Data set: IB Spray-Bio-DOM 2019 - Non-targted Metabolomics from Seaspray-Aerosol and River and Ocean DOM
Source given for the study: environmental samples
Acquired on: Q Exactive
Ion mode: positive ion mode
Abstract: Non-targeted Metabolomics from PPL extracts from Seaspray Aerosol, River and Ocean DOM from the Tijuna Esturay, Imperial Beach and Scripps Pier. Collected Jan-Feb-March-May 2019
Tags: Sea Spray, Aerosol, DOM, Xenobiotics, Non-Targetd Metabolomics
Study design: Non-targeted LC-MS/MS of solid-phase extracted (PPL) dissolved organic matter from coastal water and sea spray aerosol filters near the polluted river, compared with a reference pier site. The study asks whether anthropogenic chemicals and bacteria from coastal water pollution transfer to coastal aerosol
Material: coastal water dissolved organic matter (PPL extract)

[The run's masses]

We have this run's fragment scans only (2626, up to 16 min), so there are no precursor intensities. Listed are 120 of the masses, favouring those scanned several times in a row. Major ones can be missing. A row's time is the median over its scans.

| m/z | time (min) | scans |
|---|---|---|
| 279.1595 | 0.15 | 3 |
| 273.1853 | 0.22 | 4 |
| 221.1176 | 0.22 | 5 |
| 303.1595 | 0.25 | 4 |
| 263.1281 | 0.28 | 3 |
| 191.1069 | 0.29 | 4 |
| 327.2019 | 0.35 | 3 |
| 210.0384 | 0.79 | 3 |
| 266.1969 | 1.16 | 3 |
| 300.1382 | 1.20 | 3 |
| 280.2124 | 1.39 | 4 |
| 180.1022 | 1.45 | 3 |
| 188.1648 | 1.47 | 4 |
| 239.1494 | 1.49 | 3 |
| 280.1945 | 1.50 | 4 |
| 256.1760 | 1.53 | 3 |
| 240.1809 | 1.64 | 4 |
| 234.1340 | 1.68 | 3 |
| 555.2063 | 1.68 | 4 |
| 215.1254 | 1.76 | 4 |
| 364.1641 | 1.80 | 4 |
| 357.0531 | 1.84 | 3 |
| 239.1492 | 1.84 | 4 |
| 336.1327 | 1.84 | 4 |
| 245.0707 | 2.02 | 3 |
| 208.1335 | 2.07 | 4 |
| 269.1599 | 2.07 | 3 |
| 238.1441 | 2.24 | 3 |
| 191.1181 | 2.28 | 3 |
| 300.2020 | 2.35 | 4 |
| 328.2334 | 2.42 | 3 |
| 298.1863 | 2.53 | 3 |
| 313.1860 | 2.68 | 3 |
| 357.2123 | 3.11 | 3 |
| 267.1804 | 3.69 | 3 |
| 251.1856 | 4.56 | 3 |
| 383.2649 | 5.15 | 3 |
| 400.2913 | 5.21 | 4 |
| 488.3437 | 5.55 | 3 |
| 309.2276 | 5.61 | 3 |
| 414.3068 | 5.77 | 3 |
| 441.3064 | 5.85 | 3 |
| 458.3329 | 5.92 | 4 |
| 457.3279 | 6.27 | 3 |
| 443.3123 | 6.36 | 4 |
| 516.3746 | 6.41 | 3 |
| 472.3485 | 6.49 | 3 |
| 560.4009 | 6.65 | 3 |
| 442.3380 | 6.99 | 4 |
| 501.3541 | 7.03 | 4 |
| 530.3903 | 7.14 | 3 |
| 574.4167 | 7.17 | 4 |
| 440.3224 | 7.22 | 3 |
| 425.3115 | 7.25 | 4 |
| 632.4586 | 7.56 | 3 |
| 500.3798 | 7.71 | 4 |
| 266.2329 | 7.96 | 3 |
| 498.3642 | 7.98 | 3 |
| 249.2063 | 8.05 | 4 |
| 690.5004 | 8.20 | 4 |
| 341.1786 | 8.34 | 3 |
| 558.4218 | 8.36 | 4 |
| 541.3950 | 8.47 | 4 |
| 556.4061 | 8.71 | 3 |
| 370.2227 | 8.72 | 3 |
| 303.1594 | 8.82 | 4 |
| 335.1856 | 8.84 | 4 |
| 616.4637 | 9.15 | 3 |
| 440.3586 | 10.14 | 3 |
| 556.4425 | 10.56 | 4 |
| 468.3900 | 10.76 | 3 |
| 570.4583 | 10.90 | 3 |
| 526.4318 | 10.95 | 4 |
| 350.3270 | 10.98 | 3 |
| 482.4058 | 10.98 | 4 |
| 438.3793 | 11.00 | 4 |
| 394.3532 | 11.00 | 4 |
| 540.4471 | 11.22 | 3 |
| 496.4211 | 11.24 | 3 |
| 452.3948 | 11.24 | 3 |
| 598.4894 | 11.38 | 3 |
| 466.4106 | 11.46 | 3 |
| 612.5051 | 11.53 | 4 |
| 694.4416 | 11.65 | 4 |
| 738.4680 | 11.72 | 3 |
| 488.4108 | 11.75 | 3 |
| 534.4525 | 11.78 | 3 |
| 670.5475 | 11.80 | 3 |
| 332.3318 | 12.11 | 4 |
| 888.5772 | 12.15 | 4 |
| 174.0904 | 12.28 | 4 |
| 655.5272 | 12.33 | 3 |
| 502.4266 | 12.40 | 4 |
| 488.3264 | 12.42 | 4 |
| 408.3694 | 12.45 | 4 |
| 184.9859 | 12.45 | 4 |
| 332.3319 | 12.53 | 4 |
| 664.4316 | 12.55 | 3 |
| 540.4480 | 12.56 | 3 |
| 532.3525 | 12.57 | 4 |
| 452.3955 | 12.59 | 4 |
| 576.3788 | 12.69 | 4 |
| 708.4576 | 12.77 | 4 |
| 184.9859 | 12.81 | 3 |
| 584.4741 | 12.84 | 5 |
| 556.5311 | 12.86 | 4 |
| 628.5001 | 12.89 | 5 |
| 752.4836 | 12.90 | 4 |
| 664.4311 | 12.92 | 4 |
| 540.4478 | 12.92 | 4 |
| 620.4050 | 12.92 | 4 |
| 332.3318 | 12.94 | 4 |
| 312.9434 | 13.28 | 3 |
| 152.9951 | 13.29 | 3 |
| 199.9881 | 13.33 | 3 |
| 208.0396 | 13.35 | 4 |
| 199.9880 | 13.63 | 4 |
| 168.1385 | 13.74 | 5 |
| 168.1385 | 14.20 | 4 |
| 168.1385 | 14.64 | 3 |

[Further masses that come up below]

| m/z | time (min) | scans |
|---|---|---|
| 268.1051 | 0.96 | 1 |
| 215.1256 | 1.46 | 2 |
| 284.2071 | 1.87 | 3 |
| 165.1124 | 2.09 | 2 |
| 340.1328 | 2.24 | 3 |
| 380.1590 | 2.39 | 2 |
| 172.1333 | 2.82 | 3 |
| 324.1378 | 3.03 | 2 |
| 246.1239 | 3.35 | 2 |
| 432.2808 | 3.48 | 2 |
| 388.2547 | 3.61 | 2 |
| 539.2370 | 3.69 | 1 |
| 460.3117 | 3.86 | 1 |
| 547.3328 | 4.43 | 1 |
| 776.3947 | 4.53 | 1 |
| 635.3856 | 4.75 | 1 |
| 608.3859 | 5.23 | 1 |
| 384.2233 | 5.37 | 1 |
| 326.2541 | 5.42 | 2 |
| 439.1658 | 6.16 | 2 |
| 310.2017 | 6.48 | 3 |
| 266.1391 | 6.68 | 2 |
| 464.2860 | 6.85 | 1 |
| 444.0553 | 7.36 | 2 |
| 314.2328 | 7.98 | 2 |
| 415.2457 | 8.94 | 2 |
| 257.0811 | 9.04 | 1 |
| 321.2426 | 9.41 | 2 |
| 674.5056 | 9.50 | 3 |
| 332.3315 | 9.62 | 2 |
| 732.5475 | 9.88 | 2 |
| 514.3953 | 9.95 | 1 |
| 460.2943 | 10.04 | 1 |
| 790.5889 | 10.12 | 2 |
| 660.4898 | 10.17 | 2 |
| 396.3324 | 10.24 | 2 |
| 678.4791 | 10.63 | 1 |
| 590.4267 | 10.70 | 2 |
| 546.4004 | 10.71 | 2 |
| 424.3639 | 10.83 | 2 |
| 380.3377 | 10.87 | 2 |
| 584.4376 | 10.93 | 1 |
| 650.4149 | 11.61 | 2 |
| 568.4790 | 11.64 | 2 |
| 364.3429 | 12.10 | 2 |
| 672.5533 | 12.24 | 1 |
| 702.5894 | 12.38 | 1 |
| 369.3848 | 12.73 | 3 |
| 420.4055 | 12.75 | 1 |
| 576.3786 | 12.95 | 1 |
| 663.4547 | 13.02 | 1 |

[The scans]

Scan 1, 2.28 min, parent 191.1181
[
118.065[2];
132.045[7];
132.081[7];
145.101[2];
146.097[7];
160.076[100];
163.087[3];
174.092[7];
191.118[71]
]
Tentative: alline (C11H14N2O, [M+H]+), c1ccc2c(c1)NC1N(C)CCC21O, or a close isomer.
Assigned peaks: 118.065: C8H8N+ (C3H7NO lost); 132.045: C8H6NO+ (C3H9N lost); 132.081: C9H10N+ (C2H5NO lost); 160.076: C10H10NO+ (CH5N lost); 191.118: C11H15N2O+ (precursor)

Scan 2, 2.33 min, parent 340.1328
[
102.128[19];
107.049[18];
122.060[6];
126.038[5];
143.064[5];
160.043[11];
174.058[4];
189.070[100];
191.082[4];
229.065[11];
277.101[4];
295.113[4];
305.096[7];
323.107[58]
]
Likely CC1(C)SC(CNC(=O)C(N)c2ccc(O)cc2)NC1C(=O)O (C15H21N3O4S, [M+H]+).
Assigned peaks: 102.128: C6H16N+; 107.049: C7H7O+; 122.060: C7H8NO+ from *C(N)c1ccc(O)cc1; 126.038: C6H8NS+; 143.064: C6H11N2S+; 160.043: C6H10NO2S+ from *C1NC(C(=O)O)C(C)(C)S1; 174.058: C7H12NO2S+ from *CC1NC(C(=O)O)C(C)(C)S1; 189.070: C7H13N2O2S+ from *NCC1NC(C(=O)O)C(C)(C)S1; 191.082: C10H11N2O2+; 229.065: C9H13N2O3S+; 277.101: C14H17N2O2S+ (CH5NO2 lost); 305.096: C15H17N2O3S+ (H2O + NH3 lost); 323.107: C15H19N2O4S+ (NH3 lost)
Chance of each structure for C15H21N3O4S [M+H]+: CC1(C)SC(CNC(=O)C(N)c2ccc(O)cc2)NC1C(=O)O (0.72); not listed (0.28)

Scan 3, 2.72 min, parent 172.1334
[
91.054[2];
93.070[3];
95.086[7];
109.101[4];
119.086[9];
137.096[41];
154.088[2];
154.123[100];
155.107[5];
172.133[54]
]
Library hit: gabapentin; C9H17NO2; [M+H]+; NCC1(CC(=O)O)CCCCC1.
Assigned peaks: 91.054: C7H7+; 93.070: C7H9+; 95.086: C7H11+ (C2H7NO2 lost); 109.101: C8H13+ (CH5NO2 lost); 119.086: C9H11+ (2 H2O + NH3 lost); 137.096: C9H13O+ (H2O + NH3 lost); 154.123: C9H16NO+ (H2O lost); 155.107: C9H15O2+ (NH3 lost); 172.133: C9H18NO2+ (precursor)

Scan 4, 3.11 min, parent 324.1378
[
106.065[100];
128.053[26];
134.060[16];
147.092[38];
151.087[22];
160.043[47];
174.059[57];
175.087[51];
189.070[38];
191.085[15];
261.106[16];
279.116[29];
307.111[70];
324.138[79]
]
Likely CC1(C)SC(CNC(=O)C(N)c2ccccc2)NC1C(=O)O (C15H21N3O3S, [M+H]+).
Assigned peaks: 106.065: C7H8N+ from *C(N)c1ccccc1; 128.053: C6H10NS+; 134.060: C8H8NO+ from *C(=O)C(N)c1ccccc1; 147.092: C9H11N2+; 151.087: C8H11N2O+ from *NC(=O)C(N)c1ccccc1; 160.043: C6H10NO2S+ from *C1NC(C(=O)O)C(C)(C)S1; 174.059: C7H12NO2S+ from *CC1NC(C(=O)O)C(C)(C)S1; 175.087: C10H11N2O+; 189.070: C7H13N2O2S+ from *NCC1NC(C(=O)O)C(C)(C)S1; 191.085: C7H15N2O2S+ from *NCC1NC(C(=O)O)C(C)(C)S1; 261.106: C14H17N2OS+ (CH5NO2 lost); 279.116: C14H19N2O2S+ (CH3NO lost); 307.111: C15H19N2O3S+ (NH3 lost); 324.138: C15H22N3O3S+ (precursor)
Chance of each structure for C15H21N3O3S [M+H]+: CC1(C)SC(CNC(=O)C(N)c2ccccc2)NC1C(=O)O (0.71); not listed (0.29)

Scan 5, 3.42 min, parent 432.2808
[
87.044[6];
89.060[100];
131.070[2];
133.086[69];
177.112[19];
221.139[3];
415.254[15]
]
Likely Nonaethylene glycol, OCCOCCOCCOCCOCCOCCOCCOCCOCCO (C18H38O10, [M+NH4]+).
Assigned peaks: 87.044: C4H7O2+; 89.060: C4H9O2+ from *CCOCCO; 133.086: C6H13O3+ from *CCOCCOCCO; 177.112: C8H17O4+ from *CCOCCOCCOCCO; 415.254: C18H39O10+ (NH3 lost)
Chance of each structure for C18H38O10 [M+NH4]+: Nonaethylene glycol, OCCOCCOCCOCCOCCOCCOCCOCCOCCO (0.72); not listed (0.28)

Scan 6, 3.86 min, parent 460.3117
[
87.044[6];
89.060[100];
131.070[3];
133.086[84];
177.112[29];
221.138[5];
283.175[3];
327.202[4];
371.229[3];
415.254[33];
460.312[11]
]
Tentatively PEG-10EO, CCOCCOCCOCCOCCOCCOCCOCCOCCOCCO (C20H42O10, [M+NH4]+). Class: Organooxygen compounds.
Assigned peaks: 87.044: C4H7O2+; 89.060: C4H9O2+; 133.086: C6H13O3+; 177.112: C8H17O4+; 221.138: C10H21O5+; 415.254: C18H39O10+ (C2H7N lost); 460.312: C20H46NO10+ (precursor)
Chance of each structure for C20H42O10 [M+NH4]+: PEG-10EO, CCOCCOCCOCCOCCOCCOCCOCCOCCOCCO (0.55); not listed (0.45)

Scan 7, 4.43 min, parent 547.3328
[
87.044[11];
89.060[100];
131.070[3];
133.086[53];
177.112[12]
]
Likely dodecaethylene glycol, OCCOCCOCCOCCOCCOCCOCCOCCOCCOCCOCCOCCO (C24H50O13, [M+H]+). Class: Organooxygen compounds.
Assigned peaks: 87.044: C4H7O2+; 89.060: C4H9O2+ from *CCOCCO; 133.086: C6H13O3+ from *CCOCCOCCO; 177.112: C8H17O4+ from *CCOCCOCCOCCO
Chance of each structure for C24H50O13 [M+H]+: dodecaethylene glycol, OCCOCCOCCOCCOCCOCCOCCOCCOCCOCCOCCOCCO (0.84); not listed (0.16)

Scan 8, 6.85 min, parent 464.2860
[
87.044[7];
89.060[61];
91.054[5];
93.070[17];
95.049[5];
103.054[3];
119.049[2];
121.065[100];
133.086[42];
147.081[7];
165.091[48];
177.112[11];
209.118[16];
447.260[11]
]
Tentatively OCCOCCOCCOCCOCCOCCOCCOCCOc1ccccc1 (C22H38O9, [M+NH4]+). Class: Phenol ethers.
Assigned peaks: 87.044: C4H7O2+; 89.060: C4H9O2+; 91.054: C7H7+; 93.070: C7H9+; 95.049: C6H7O+; 121.065: C8H9O+; 133.086: C6H13O3+; 147.081: C10H11O+; 165.091: C10H13O2+; 177.112: C8H17O4+; 209.118: C12H17O3+; 447.260: C22H39O9+ (NH3 lost)
Chance of each structure for C22H38O9 [M+NH4]+: OCCOCCOCCOCCOCCOCCOCCOCCOc1ccccc1 (0.68); not listed (0.32)

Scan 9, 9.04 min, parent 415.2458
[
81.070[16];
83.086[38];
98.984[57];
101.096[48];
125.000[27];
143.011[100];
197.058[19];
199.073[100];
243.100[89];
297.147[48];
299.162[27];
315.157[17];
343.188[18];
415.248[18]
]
Level 3: C18H39O8P | [M+H]+ | CCCCOCCOP(=O)(OCCOCCCC)OCCOCCC(C)O or isomer.
Assigned peaks: 81.070: C6H9+; 83.086: C6H11+; 98.984: H4O4P+; 101.096: C6H13O+; 125.000: C2H6O4P+; 143.011: C2H8O5P+; 197.058: C6H14O5P+; 199.073: C6H16O5P+; 243.100: C8H20O6P+; 297.147: C12H26O6P+; 299.162: C12H28O6P+; 315.157: C12H28O7P+; 343.188: C14H32O7P+ (C4H8O lost); 415.248: C18H40O8P+ (precursor)

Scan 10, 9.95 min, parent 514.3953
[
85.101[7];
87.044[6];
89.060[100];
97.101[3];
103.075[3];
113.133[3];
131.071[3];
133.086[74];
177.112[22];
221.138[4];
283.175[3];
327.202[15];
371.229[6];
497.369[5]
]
Tentatively CCCCCCCCCOCCOCCOCCOCCOCCOCCOCCOCCO (C25H52O9, [M+NH4]+).
Assigned peaks: 85.101: C6H13+; 87.044: C4H7O2+; 89.060: C4H9O2+; 133.086: C6H13O3+; 177.112: C8H17O4+; 327.202: C14H31O8+; 371.229: C16H35O9+; 497.369: C25H53O9+ (NH3 lost)
Chance of each structure for C25H52O9 [M+NH4]+: CCCCCCCCCOCCOCCOCCOCCOCCOCCOCCOCCO (0.63); not listed (0.37)

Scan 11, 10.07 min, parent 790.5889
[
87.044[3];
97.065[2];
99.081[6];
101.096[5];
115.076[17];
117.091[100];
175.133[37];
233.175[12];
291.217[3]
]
Likely CC(O)COC(C)COC(C)COC(C)COC(C)COC(C)COC(C)COC(C)COC(C)COC(C)COC(C)COC(C)COC(C)CO (C39H80O14, [M+NH4]+).
Assigned peaks: 99.081: C6H11O+; 101.096: C6H13O+; 115.076: C6H11O2+; 117.091: C6H13O2+; 175.133: C9H19O3+; 233.175: C12H25O4+
Chance of each structure for C39H80O14 [M+NH4]+: CC(O)COC(C)COC(C)COC(C)COC(C)COC(C)COC(C)COC(C)COC(C)COC(C)COC(C)COC(C)COC(C)CO (0.76); not listed (0.24)

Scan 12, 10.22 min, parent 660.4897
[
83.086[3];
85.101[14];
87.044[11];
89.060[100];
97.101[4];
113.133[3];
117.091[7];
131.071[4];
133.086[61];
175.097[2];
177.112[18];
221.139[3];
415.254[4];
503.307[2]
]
Tentatively CCCCCCCCCCOCCOCCOCCOCCOCCOCCOCCOCCOCCOCCOCCO or a related isomer (C32H66O12, [M+NH4]+).
Assigned peaks: 85.101: C6H13+; 87.044: C4H7O2+; 89.060: C4H9O2+; 117.091: C6H13O2+; 133.086: C6H13O3+; 177.112: C8H17O4+; 415.254: C18H39O10+

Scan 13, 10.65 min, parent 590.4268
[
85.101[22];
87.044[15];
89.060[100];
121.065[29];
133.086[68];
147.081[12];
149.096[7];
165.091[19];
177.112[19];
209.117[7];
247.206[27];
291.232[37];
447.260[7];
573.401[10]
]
Tentatively CCCCCCCCCc1ccc(OCCOCCOCCOCCOCCOCCOCCOCCO)cc1 or a related isomer (C31H56O9, [M+NH4]+).
Assigned peaks: 85.101: C6H13+; 87.044: C4H7O2+; 121.065: C8H9O+; 147.081: C10H11O+; 149.096: C10H13O+; 165.091: C10H13O2+; 209.117: C12H17O3+; 247.206: C17H27O+; 291.232: C19H31O2+; 447.260: C22H39O9+; 573.401: C31H57O9+ (NH3 lost)
Chance of each structure for C31H56O9 [M+NH4]+: CCCCCCCCCc1ccc(OCCOCCOCCOCCOCCOCCOCCOCCO)cc1 (0.30); CCCCCCC(C)(C)c1ccc(OCCOCCOCCOCCOCCOCCOCCOCCO)cc1 (0.20); not listed (0.50)

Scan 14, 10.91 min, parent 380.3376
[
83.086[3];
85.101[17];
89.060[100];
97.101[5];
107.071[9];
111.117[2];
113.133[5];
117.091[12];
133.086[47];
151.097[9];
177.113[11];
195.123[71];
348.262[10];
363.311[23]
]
Likely 3,6,9,12-Tetraoxatetracosan-1-ol, CCCCCCCCCCCCOCCOCCOCCOCCO or a close isomer (C20H42O5, [M+NH4]+). Class: Organooxygen compounds.
Assigned peaks: 85.101: C6H13+; 97.101: C7H13+; 107.071: C4H11O3+; 113.133: C8H17+; 117.091: C6H13O2+; 151.097: C6H15O4+; 195.123: C8H19O5+; 363.311: C20H43O5+ (NH3 lost)

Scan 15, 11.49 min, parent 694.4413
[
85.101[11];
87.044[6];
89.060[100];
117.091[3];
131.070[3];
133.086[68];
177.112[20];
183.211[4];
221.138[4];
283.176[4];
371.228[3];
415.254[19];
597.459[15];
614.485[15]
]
Tentatively CCCCCCCCCCCCCOCCOCCOCCOCCOCCOCCOCCOCCOCCOS(=O)(=O)O or a related isomer (C31H64O13S, [M+NH4]+).
Assigned peaks: 85.101: C6H13+; 87.044: C4H7O2+; 89.060: C4H9O2+; 133.086: C6H13O3+; 177.112: C8H17O4+; 221.138: C10H21O5+; 415.254: C18H39O10+; 597.459: C31H65O10+ (H3NO3S lost)
Chance of each structure for C31H64O13S [M+NH4]+: CCCCCCCCCCCCCOCCOCCOCCOCCOCCOCCOCCOCCOCCOS(=O)(=O)O (0.35); not listed (0.65)

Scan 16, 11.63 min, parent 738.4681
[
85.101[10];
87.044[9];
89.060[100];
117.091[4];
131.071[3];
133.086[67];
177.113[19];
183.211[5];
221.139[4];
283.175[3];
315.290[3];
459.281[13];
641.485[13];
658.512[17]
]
Tentatively CCCCCCCCCCCCCOCCOCCOCCOCCOCCOCCOCCOCCOCCOCCOS(=O)(=O)O or a related isomer (C33H68O14S, [M+NH4]+).
Assigned peaks: 85.101: C6H13+; 87.044: C4H7O2+; 89.060: C4H9O2+; 133.086: C6H13O3+; 177.113: C8H17O4+; 183.211: C13H27+; 221.139: C10H21O5+; 459.281: C20H43O11+; 641.485: C33H69O11+ (H3NO3S lost)
Chance of each structure for C33H68O14S [M+NH4]+: CCCCCCCCCCCCCOCCOCCOCCOCCOCCOCCOCCOCCOCCOCCOS(=O)(=O)O (0.34); not listed (0.66)

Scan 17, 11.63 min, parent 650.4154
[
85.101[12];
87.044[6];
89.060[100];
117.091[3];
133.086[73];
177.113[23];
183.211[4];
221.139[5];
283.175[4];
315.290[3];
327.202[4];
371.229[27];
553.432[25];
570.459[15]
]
Tentatively CCCCCCCCCCCCCOCCOCCOCCOCCOCCOCCOCCOCCOS(=O)(=O)O or a related isomer (C29H60O12S, [M+NH4]+). Class: Organic sulfuric acids and derivatives.
Assigned peaks: 85.101: C6H13+; 87.044: C4H7O2+; 89.060: C4H9O2+; 133.086: C6H13O3+; 177.113: C8H17O4+; 183.211: C13H27+; 221.139: C10H21O5+; 283.175: C12H27O7+; 371.229: C16H35O9+; 553.432: C29H61O9+ (H3NO3S lost)
Chance of each structure for C29H60O12S [M+NH4]+: CCCCCCCCCCCCCOCCOCCOCCOCCOCCOCCOCCOCCOS(=O)(=O)O (0.40); not listed (0.60)

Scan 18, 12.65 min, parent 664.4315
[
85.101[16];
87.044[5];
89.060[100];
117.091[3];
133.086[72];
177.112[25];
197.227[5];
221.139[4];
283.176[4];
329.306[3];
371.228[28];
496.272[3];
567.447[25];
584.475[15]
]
Tentatively CCCCCCCCCCCCCCOCCOCCOCCOCCOCCOCCOCCOCCOS(=O)(=O)O or a related isomer (C30H62O12S, [M+NH4]+).
Assigned peaks: 85.101: C6H13+; 87.044: C4H7O2+; 89.060: C4H9O2+; 133.086: C6H13O3+; 177.112: C8H17O4+; 197.227: C14H29+; 283.176: C12H27O7+; 371.228: C16H35O9+; 567.447: C30H63O9+ (H3NO3S lost)

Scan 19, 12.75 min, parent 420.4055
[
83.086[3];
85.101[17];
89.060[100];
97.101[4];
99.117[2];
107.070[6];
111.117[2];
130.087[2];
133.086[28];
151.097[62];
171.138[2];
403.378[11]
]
Tentatively 2-[2-(2-octadecoxyethoxy)ethoxy]ethanol, CCCCCCCCCCCCCCCCCCOCCOCCOCCO or a related isomer (C24H50O4, [M+NH4]+).
Assigned peaks: 85.101: C6H13+; 97.101: C7H13+; 107.070: C4H11O3+; 151.097: C6H15O4+; 403.378: C24H51O4+ (NH3 lost)

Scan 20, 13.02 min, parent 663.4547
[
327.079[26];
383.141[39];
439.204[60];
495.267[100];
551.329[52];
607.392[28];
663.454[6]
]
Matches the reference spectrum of Tris(2,4-di-tert-butylphenyl)phosphate. Formula C42H63O4P, ion [M+H]+, structure CC(C)(C)c1ccc(OP(=O)(Oc2ccc(C(C)(C)C)cc2C(C)(C)C)Oc2ccc(C(C)(C)C)cc2C(C)(C)C)c(C(C)(C)C)c1.
Assigned peaks: 383.141: C22H24O4P+; 439.204: C26H32O4P+; 495.267: C30H40O4P+; 551.329: C34H48O4P+; 607.392: C38H56O4P+ (C4H8 lost); 663.454: C42H64O4P+ (precursor)

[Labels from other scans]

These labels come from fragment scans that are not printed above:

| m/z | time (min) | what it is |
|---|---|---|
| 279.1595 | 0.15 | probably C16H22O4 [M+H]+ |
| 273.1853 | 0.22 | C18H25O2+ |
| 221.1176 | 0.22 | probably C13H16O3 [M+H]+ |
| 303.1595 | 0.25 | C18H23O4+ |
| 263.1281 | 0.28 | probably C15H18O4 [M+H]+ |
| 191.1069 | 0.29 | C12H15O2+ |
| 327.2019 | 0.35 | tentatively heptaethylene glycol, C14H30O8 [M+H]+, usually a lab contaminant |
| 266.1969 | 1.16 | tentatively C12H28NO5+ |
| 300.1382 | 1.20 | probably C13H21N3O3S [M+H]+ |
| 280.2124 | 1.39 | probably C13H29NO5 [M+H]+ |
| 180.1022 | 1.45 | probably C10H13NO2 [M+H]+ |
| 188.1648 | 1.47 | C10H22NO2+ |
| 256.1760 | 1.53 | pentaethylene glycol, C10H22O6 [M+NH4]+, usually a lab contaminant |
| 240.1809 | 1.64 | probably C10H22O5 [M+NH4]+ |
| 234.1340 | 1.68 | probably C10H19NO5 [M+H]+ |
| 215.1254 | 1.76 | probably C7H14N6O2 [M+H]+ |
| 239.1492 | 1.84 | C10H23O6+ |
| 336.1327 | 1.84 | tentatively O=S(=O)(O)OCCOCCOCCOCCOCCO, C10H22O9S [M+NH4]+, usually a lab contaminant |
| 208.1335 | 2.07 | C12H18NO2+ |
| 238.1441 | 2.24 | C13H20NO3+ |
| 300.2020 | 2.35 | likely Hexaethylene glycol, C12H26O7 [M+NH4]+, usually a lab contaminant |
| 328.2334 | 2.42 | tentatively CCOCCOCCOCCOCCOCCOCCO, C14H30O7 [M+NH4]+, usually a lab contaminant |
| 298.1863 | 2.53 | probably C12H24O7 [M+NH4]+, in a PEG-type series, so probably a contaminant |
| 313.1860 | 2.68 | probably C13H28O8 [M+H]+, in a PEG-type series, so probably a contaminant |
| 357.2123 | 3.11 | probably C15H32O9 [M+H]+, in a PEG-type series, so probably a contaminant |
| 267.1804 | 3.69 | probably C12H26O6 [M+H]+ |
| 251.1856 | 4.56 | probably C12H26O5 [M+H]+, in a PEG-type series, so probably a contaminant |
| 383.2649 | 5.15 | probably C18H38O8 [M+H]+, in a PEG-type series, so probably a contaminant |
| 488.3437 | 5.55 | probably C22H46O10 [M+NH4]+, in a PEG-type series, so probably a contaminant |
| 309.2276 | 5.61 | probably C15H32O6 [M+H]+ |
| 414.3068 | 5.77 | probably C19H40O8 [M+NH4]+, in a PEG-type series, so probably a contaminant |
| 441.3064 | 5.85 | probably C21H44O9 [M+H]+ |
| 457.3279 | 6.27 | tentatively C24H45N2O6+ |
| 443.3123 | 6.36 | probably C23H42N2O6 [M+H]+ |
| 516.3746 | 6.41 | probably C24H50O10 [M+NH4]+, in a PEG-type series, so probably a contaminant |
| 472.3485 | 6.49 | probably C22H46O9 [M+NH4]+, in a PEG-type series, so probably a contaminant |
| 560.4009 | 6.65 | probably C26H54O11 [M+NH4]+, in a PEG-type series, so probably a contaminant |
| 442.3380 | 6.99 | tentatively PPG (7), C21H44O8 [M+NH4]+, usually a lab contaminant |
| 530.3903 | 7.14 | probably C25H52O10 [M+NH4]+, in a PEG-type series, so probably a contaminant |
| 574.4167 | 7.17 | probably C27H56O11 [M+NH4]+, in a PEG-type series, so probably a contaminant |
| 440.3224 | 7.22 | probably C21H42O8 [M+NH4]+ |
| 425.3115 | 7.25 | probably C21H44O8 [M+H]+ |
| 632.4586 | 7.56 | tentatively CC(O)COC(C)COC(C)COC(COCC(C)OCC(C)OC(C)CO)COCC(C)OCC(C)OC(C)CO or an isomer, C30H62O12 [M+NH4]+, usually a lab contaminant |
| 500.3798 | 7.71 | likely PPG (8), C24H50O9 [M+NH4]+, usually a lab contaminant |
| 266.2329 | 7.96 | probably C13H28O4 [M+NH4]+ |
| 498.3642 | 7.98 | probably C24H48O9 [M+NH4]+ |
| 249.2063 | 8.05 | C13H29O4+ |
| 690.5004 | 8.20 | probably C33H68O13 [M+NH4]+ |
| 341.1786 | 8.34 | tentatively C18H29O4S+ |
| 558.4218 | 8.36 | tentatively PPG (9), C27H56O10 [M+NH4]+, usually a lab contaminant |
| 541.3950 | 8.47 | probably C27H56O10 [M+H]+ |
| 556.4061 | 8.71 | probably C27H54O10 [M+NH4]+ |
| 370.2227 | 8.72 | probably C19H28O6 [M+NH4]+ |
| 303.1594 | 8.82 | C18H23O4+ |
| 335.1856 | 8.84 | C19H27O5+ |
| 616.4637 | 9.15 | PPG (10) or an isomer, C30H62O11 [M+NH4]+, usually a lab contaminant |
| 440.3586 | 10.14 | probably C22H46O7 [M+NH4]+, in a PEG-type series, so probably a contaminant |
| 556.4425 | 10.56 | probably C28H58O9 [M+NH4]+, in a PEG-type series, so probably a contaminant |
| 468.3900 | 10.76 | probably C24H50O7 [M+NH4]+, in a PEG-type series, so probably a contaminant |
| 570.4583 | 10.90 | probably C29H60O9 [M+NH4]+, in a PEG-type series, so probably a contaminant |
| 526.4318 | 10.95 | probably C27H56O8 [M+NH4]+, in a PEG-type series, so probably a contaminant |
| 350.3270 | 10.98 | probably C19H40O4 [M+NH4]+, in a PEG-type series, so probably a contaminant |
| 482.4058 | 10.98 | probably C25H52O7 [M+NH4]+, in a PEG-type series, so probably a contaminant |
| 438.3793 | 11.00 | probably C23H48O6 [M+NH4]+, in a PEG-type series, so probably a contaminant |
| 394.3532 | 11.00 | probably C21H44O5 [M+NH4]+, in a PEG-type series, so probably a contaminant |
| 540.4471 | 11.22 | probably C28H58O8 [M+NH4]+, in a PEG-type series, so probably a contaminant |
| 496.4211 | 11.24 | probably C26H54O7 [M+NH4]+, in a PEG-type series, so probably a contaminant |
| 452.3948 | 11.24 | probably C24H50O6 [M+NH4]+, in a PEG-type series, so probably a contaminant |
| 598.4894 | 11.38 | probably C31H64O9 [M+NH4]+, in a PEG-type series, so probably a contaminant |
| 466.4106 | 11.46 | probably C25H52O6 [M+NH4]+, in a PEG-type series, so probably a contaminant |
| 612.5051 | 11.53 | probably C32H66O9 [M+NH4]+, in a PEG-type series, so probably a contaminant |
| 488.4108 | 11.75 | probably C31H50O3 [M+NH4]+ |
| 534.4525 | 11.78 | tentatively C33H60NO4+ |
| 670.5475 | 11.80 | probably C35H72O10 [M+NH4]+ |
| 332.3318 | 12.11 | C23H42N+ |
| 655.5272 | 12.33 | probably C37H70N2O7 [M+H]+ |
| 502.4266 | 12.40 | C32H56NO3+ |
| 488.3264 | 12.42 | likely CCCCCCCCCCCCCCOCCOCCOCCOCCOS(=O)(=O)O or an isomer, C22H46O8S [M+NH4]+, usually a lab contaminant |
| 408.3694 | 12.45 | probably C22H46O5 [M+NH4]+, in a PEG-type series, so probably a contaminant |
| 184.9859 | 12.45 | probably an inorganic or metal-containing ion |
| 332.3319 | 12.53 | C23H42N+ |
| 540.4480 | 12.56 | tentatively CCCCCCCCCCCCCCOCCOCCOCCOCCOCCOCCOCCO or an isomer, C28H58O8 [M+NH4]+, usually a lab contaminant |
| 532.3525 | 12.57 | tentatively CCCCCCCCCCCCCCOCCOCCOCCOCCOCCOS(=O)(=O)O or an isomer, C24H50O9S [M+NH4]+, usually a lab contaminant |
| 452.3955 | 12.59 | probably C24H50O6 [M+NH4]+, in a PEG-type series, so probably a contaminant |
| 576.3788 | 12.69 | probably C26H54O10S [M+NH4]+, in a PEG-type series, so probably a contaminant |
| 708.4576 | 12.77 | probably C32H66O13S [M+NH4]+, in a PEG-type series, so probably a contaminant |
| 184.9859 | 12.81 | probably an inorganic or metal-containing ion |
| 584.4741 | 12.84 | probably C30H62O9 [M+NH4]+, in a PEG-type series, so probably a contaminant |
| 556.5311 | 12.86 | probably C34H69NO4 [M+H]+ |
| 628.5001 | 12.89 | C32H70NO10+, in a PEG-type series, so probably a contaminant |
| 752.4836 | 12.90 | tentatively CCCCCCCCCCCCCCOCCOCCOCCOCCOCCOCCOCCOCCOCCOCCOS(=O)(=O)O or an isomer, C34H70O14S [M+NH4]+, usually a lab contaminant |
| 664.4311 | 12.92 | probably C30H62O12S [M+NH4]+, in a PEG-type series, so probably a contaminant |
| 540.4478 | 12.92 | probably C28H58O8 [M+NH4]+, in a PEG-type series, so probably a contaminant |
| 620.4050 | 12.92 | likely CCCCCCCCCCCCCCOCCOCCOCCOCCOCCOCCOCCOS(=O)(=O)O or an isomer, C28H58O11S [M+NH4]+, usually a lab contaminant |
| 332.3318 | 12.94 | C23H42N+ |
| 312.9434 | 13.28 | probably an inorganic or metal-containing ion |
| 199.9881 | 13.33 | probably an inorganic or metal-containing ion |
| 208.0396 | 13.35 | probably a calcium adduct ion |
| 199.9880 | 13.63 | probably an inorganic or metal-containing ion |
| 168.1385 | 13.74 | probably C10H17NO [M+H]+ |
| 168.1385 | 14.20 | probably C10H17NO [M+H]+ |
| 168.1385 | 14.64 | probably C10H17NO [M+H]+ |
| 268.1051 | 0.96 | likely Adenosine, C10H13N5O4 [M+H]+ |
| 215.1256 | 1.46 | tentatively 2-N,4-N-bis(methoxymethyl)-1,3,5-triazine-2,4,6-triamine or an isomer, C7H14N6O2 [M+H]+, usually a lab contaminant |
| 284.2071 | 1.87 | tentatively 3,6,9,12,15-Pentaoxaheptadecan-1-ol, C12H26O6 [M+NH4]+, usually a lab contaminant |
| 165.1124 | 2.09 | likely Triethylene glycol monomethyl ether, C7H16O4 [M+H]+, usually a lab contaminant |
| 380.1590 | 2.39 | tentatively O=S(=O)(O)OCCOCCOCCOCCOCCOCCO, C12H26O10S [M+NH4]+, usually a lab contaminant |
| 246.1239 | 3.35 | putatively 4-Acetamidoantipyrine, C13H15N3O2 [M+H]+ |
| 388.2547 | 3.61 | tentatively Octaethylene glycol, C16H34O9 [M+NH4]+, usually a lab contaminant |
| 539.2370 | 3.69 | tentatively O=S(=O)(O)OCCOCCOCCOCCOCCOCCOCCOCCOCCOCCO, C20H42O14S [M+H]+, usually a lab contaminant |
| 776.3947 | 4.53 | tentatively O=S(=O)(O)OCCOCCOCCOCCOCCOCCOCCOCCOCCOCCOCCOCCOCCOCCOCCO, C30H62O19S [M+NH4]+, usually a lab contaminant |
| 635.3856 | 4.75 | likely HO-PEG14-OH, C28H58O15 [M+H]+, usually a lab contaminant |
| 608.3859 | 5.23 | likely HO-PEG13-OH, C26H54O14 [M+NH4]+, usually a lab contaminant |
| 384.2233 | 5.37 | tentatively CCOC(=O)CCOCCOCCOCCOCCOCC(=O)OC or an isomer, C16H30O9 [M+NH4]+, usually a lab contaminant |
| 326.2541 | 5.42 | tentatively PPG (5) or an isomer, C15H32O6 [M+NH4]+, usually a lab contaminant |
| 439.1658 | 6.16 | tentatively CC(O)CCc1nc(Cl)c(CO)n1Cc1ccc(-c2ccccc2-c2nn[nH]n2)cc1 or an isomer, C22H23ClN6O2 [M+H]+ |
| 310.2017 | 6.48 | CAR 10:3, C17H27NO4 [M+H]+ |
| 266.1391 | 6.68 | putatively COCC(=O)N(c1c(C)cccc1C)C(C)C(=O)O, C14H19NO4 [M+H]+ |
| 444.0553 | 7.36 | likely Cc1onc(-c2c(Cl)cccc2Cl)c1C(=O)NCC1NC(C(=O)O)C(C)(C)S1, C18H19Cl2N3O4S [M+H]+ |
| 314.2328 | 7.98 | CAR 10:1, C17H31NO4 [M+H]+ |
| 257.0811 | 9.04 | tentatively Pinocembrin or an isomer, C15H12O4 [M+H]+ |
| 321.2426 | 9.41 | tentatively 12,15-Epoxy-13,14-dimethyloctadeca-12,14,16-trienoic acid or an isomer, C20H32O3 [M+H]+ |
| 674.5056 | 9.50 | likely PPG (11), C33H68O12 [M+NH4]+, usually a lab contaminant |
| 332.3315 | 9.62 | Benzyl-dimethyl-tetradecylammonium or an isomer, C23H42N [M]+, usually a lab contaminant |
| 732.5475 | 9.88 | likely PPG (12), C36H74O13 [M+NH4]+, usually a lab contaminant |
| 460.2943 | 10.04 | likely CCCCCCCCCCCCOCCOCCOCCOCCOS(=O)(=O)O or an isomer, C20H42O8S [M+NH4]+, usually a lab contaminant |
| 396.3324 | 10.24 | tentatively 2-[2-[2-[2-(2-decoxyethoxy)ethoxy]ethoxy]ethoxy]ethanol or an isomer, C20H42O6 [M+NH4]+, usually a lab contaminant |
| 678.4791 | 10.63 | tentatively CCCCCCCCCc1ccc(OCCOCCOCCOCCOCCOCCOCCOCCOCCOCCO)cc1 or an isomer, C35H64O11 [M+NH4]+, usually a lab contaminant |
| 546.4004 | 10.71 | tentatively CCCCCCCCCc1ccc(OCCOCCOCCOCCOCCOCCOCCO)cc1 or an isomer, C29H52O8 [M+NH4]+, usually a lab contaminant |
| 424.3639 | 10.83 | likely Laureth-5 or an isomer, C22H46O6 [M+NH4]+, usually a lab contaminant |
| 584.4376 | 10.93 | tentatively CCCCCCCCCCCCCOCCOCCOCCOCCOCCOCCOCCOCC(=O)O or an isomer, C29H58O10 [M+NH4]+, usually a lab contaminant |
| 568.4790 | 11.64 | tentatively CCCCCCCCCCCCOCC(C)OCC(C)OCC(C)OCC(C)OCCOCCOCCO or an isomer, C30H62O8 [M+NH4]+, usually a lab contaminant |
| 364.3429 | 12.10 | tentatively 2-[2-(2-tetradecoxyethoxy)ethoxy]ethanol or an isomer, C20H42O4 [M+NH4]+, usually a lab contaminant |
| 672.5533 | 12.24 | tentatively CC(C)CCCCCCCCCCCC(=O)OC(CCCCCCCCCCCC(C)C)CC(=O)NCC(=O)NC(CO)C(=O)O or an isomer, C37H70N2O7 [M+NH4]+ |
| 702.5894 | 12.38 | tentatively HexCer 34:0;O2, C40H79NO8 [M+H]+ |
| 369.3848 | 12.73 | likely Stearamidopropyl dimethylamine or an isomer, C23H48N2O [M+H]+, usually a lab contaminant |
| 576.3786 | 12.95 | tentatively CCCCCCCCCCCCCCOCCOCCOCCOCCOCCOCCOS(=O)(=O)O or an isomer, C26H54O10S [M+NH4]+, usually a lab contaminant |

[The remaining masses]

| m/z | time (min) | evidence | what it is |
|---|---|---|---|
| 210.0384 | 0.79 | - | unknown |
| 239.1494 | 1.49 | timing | probably [M+H]+ of the molecule that gives 256.1760 (pentaethylene glycol), usually a lab contaminant |
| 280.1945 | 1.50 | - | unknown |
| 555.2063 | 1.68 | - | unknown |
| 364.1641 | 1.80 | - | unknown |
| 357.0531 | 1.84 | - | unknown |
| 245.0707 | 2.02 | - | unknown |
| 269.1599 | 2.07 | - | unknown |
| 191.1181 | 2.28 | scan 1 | tentatively alline or an isomer, C11H14N2O [M+H]+ |
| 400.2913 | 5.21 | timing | probably [M+NH4]+ of the molecule that gives 383.2649 (C18H38O8), in a PEG-type series, so probably a contaminant |
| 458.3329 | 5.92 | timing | probably [M+NH4]+ of the molecule that gives 441.3064 (C21H44O9) |
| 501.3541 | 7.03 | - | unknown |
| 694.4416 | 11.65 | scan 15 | tentatively CCCCCCCCCCCCCOCCOCCOCCOCCOCCOCCOCCOCCOCCOS(=O)(=O)O or an isomer, C31H64O13S [M+NH4]+, usually a lab contaminant |
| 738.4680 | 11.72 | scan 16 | tentatively CCCCCCCCCCCCCOCCOCCOCCOCCOCCOCCOCCOCCOCCOCCOS(=O)(=O)O or an isomer, C33H68O14S [M+NH4]+, usually a lab contaminant |
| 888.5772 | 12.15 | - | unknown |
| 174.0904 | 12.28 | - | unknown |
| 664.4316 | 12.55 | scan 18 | tentatively CCCCCCCCCCCCCCOCCOCCOCCOCCOCCOCCOCCOCCOS(=O)(=O)O or an isomer, C30H62O12S [M+NH4]+, usually a lab contaminant |
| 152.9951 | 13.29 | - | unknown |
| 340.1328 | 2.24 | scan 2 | likely CC1(C)SC(CNC(=O)C(N)c2ccc(O)cc2)NC1C(=O)O, C15H21N3O4S [M+H]+ |
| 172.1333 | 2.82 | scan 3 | putatively gabapentin, C9H17NO2 [M+H]+ |
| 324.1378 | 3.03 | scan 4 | likely CC1(C)SC(CNC(=O)C(N)c2ccccc2)NC1C(=O)O, C15H21N3O3S [M+H]+ |
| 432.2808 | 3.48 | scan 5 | likely Nonaethylene glycol, C18H38O10 [M+NH4]+, usually a lab contaminant |
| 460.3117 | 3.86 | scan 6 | tentatively PEG-10EO, C20H42O10 [M+NH4]+, usually a lab contaminant |
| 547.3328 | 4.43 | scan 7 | likely dodecaethylene glycol, C24H50O13 [M+H]+, usually a lab contaminant |
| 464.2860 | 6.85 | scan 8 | tentatively OCCOCCOCCOCCOCCOCCOCCOCCOc1ccccc1, C22H38O9 [M+NH4]+, usually a lab contaminant |
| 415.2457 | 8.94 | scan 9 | tentatively CCCCOCCOP(=O)(OCCOCCCC)OCCOCCC(C)O or an isomer, C18H39O8P [M+H]+, usually a lab contaminant |
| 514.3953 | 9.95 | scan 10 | tentatively CCCCCCCCCOCCOCCOCCOCCOCCOCCOCCOCCO, C25H52O9 [M+NH4]+, usually a lab contaminant |
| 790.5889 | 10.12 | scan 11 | likely CC(O)COC(C)COC(C)COC(C)COC(C)COC(C)COC(C)COC(C)COC(C)COC(C)COC(C)COC(C)COC(C)CO, C39H80O14 [M+NH4]+, usually a lab contaminant |
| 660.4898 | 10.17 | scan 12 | tentatively CCCCCCCCCCOCCOCCOCCOCCOCCOCCOCCOCCOCCOCCOCCO or an isomer, C32H66O12 [M+NH4]+, usually a lab contaminant |
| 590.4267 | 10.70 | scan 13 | tentatively CCCCCCCCCc1ccc(OCCOCCOCCOCCOCCOCCOCCOCCO)cc1 or an isomer, C31H56O9 [M+NH4]+, usually a lab contaminant |
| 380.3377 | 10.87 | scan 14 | likely 3,6,9,12-Tetraoxatetracosan-1-ol or an isomer, C20H42O5 [M+NH4]+, usually a lab contaminant |
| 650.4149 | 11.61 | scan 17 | tentatively CCCCCCCCCCCCCOCCOCCOCCOCCOCCOCCOCCOCCOS(=O)(=O)O or an isomer, C29H60O12S [M+NH4]+, usually a lab contaminant |
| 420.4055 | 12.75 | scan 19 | tentatively 2-[2-(2-octadecoxyethoxy)ethoxy]ethanol or an isomer, C24H50O4 [M+NH4]+, usually a lab contaminant |
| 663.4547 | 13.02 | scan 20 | putatively Tris(2,4-di-tert-butylphenyl)phosphate, C42H63O4P [M+H]+, usually a lab contaminant |

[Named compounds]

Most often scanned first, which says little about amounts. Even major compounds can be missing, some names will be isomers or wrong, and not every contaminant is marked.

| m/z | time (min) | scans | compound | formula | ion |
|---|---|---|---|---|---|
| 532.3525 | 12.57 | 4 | tentatively CCCCCCCCCCCCCCOCCOCCOCCOCCOCCOS(=O)(=O)O or an isomer, usually a lab contaminant | C24H50O9S | [M+NH4]+ |
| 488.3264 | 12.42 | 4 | likely CCCCCCCCCCCCCCOCCOCCOCCOCCOS(=O)(=O)O or an isomer, usually a lab contaminant | C22H46O8S | [M+NH4]+ |
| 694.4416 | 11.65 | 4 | tentatively CCCCCCCCCCCCCOCCOCCOCCOCCOCCOCCOCCOCCOCCOS(=O)(=O)O or an isomer, usually a lab contaminant | C31H64O13S | [M+NH4]+ |
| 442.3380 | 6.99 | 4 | tentatively PPG (7), usually a lab contaminant | C21H44O8 | [M+NH4]+ |
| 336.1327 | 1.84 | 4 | tentatively O=S(=O)(O)OCCOCCOCCOCCOCCO, usually a lab contaminant | C10H22O9S | [M+NH4]+ |
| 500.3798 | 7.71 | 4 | likely PPG (8), usually a lab contaminant | C24H50O9 | [M+NH4]+ |
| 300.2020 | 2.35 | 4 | likely Hexaethylene glycol, usually a lab contaminant | C12H26O7 | [M+NH4]+ |
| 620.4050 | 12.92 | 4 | likely CCCCCCCCCCCCCCOCCOCCOCCOCCOCCOCCOCCOS(=O)(=O)O or an isomer, usually a lab contaminant | C28H58O11S | [M+NH4]+ |
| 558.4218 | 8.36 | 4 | tentatively PPG (9), usually a lab contaminant | C27H56O10 | [M+NH4]+ |
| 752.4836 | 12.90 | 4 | tentatively CCCCCCCCCCCCCCOCCOCCOCCOCCOCCOCCOCCOCCOCCOCCOS(=O)(=O)O or an isomer, usually a lab contaminant | C34H70O14S | [M+NH4]+ |
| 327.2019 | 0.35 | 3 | tentatively heptaethylene glycol, usually a lab contaminant | C14H30O8 | [M+H]+ |
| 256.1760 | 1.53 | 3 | pentaethylene glycol, usually a lab contaminant | C10H22O6 | [M+NH4]+ |
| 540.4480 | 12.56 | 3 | tentatively CCCCCCCCCCCCCCOCCOCCOCCOCCOCCOCCOCCO or an isomer, usually a lab contaminant | C28H58O8 | [M+NH4]+ |
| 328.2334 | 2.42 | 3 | tentatively CCOCCOCCOCCOCCOCCOCCO, usually a lab contaminant | C14H30O7 | [M+NH4]+ |
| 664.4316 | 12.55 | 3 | tentatively CCCCCCCCCCCCCCOCCOCCOCCOCCOCCOCCOCCOCCOS(=O)(=O)O or an isomer, usually a lab contaminant | C30H62O12S | [M+NH4]+ |
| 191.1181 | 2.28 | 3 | tentatively alline or an isomer | C11H14N2O | [M+H]+ |
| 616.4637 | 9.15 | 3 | PPG (10) or an isomer, usually a lab contaminant | C30H62O11 | [M+NH4]+ |
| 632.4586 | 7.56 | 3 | tentatively CC(O)COC(C)COC(C)COC(COCC(C)OCC(C)OC(C)CO)COCC(C)OCC(C)OC(C)CO or an isomer, usually a lab contaminant | C30H62O12 | [M+NH4]+ |
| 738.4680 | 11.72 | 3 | tentatively CCCCCCCCCCCCCOCCOCCOCCOCCOCCOCCOCCOCCOCCOCCOS(=O)(=O)O or an isomer, usually a lab contaminant | C33H68O14S | [M+NH4]+ |
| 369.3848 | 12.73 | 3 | likely Stearamidopropyl dimethylamine or an isomer, usually a lab contaminant | C23H48N2O | [M+H]+ |
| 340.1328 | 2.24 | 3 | likely CC1(C)SC(CNC(=O)C(N)c2ccc(O)cc2)NC1C(=O)O | C15H21N3O4S | [M+H]+ |
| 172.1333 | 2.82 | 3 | putatively gabapentin | C9H17NO2 | [M+H]+ |
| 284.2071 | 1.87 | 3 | tentatively 3,6,9,12,15-Pentaoxaheptadecan-1-ol, usually a lab contaminant | C12H26O6 | [M+NH4]+ |
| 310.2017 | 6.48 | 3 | CAR 10:3 | C17H27NO4 | [M+H]+ |
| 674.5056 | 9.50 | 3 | likely PPG (11), usually a lab contaminant | C33H68O12 | [M+NH4]+ |
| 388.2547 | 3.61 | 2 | tentatively Octaethylene glycol, usually a lab contaminant | C16H34O9 | [M+NH4]+ |
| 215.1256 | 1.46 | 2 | tentatively 2-N,4-N-bis(methoxymethyl)-1,3,5-triazine-2,4,6-triamine or an isomer, usually a lab contaminant | C7H14N6O2 | [M+H]+ |
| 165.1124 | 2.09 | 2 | likely Triethylene glycol monomethyl ether, usually a lab contaminant | C7H16O4 | [M+H]+ |
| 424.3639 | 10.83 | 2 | likely Laureth-5 or an isomer, usually a lab contaminant | C22H46O6 | [M+NH4]+ |
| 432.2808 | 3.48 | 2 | likely Nonaethylene glycol, usually a lab contaminant | C18H38O10 | [M+NH4]+ |
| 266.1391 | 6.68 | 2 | putatively COCC(=O)N(c1c(C)cccc1C)C(C)C(=O)O | C14H19NO4 | [M+H]+ |
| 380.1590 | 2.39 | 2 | tentatively O=S(=O)(O)OCCOCCOCCOCCOCCOCCO, usually a lab contaminant | C12H26O10S | [M+NH4]+ |
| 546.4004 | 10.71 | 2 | tentatively CCCCCCCCCc1ccc(OCCOCCOCCOCCOCCOCCOCCO)cc1 or an isomer, usually a lab contaminant | C29H52O8 | [M+NH4]+ |
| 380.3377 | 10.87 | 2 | likely 3,6,9,12-Tetraoxatetracosan-1-ol or an isomer, usually a lab contaminant | C20H42O5 | [M+NH4]+ |
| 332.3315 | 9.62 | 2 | Benzyl-dimethyl-tetradecylammonium or an isomer, usually a lab contaminant | C23H42N | [M]+ |
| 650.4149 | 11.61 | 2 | tentatively CCCCCCCCCCCCCOCCOCCOCCOCCOCCOCCOCCOCCOS(=O)(=O)O or an isomer, usually a lab contaminant | C29H60O12S | [M+NH4]+ |
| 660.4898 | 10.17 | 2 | tentatively CCCCCCCCCCOCCOCCOCCOCCOCCOCCOCCOCCOCCOCCOCCO or an isomer, usually a lab contaminant | C32H66O12 | [M+NH4]+ |
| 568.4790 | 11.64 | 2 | tentatively CCCCCCCCCCCCOCC(C)OCC(C)OCC(C)OCC(C)OCCOCCOCCO or an isomer, usually a lab contaminant | C30H62O8 | [M+NH4]+ |
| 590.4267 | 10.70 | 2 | tentatively CCCCCCCCCc1ccc(OCCOCCOCCOCCOCCOCCOCCOCCO)cc1 or an isomer, usually a lab contaminant | C31H56O9 | [M+NH4]+ |
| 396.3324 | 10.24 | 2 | tentatively 2-[2-[2-[2-(2-decoxyethoxy)ethoxy]ethoxy]ethoxy]ethanol or an isomer, usually a lab contaminant | C20H42O6 | [M+NH4]+ |
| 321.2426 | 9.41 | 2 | tentatively 12,15-Epoxy-13,14-dimethyloctadeca-12,14,16-trienoic acid or an isomer | C20H32O3 | [M+H]+ |
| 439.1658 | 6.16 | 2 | tentatively CC(O)CCc1nc(Cl)c(CO)n1Cc1ccc(-c2ccccc2-c2nn[nH]n2)cc1 or an isomer | C22H23ClN6O2 | [M+H]+ |
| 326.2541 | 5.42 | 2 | tentatively PPG (5) or an isomer, usually a lab contaminant | C15H32O6 | [M+NH4]+ |
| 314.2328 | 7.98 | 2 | CAR 10:1 | C17H31NO4 | [M+H]+ |
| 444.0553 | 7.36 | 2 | likely Cc1onc(-c2c(Cl)cccc2Cl)c1C(=O)NCC1NC(C(=O)O)C(C)(C)S1 | C18H19Cl2N3O4S | [M+H]+ |
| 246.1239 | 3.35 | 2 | putatively 4-Acetamidoantipyrine | C13H15N3O2 | [M+H]+ |
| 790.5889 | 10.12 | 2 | likely CC(O)COC(C)COC(C)COC(C)COC(C)COC(C)COC(C)COC(C)COC(C)COC(C)COC(C)COC(C)COC(C)CO, usually a lab contaminant | C39H80O14 | [M+NH4]+ |
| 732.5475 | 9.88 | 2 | likely PPG (12), usually a lab contaminant | C36H74O13 | [M+NH4]+ |
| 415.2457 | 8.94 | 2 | tentatively CCCCOCCOP(=O)(OCCOCCCC)OCCOCCC(C)O or an isomer, usually a lab contaminant | C18H39O8P | [M+H]+ |
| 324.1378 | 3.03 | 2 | likely CC1(C)SC(CNC(=O)C(N)c2ccccc2)NC1C(=O)O | C15H21N3O3S | [M+H]+ |
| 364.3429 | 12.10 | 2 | tentatively 2-[2-(2-tetradecoxyethoxy)ethoxy]ethanol or an isomer, usually a lab contaminant | C20H42O4 | [M+NH4]+ |
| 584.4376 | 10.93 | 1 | tentatively CCCCCCCCCCCCCOCCOCCOCCOCCOCCOCCOCCOCC(=O)O or an isomer, usually a lab contaminant | C29H58O10 | [M+NH4]+ |
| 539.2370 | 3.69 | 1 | tentatively O=S(=O)(O)OCCOCCOCCOCCOCCOCCOCCOCCOCCOCCO, usually a lab contaminant | C20H42O14S | [M+H]+ |
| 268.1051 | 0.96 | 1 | likely Adenosine | C10H13N5O4 | [M+H]+ |
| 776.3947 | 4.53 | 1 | tentatively O=S(=O)(O)OCCOCCOCCOCCOCCOCCOCCOCCOCCOCCOCCOCCOCCOCCOCCO, usually a lab contaminant | C30H62O19S | [M+NH4]+ |
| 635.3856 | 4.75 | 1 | likely HO-PEG14-OH, usually a lab contaminant | C28H58O15 | [M+H]+ |
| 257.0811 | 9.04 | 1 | tentatively Pinocembrin or an isomer | C15H12O4 | [M+H]+ |
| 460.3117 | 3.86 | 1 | tentatively PEG-10EO, usually a lab contaminant | C20H42O10 | [M+NH4]+ |
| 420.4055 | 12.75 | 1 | tentatively 2-[2-(2-octadecoxyethoxy)ethoxy]ethanol or an isomer, usually a lab contaminant | C24H50O4 | [M+NH4]+ |
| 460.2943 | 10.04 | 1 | likely CCCCCCCCCCCCOCCOCCOCCOCCOS(=O)(=O)O or an isomer, usually a lab contaminant | C20H42O8S | [M+NH4]+ |
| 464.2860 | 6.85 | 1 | tentatively OCCOCCOCCOCCOCCOCCOCCOCCOc1ccccc1, usually a lab contaminant | C22H38O9 | [M+NH4]+ |
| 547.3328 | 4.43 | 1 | likely dodecaethylene glycol, usually a lab contaminant | C24H50O13 | [M+H]+ |
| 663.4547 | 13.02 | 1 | putatively Tris(2,4-di-tert-butylphenyl)phosphate, usually a lab contaminant | C42H63O4P | [M+H]+ |
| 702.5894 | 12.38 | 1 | tentatively HexCer 34:0;O2 | C40H79NO8 | [M+H]+ |
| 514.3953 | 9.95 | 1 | tentatively CCCCCCCCCOCCOCCOCCOCCOCCOCCOCCOCCO, usually a lab contaminant | C25H52O9 | [M+NH4]+ |
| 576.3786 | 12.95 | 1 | tentatively CCCCCCCCCCCCCCOCCOCCOCCOCCOCCOCCOS(=O)(=O)O or an isomer, usually a lab contaminant | C26H54O10S | [M+NH4]+ |
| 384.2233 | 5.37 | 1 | tentatively CCOC(=O)CCOCCOCCOCCOCCOCC(=O)OC or an isomer, usually a lab contaminant | C16H30O9 | [M+NH4]+ |
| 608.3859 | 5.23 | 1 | likely HO-PEG13-OH, usually a lab contaminant | C26H54O14 | [M+NH4]+ |
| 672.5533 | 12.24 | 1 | tentatively CC(C)CCCCCCCCCCCC(=O)OC(CCCCCCCCCCCC(C)C)CC(=O)NCC(=O)NC(CO)C(=O)O or an isomer | C37H70N2O7 | [M+NH4]+ |
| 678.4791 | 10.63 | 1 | tentatively CCCCCCCCCc1ccc(OCCOCCOCCOCCOCCOCCOCCOCCOCCOCCO)cc1 or an isomer, usually a lab contaminant | C35H64O11 | [M+NH4]+ |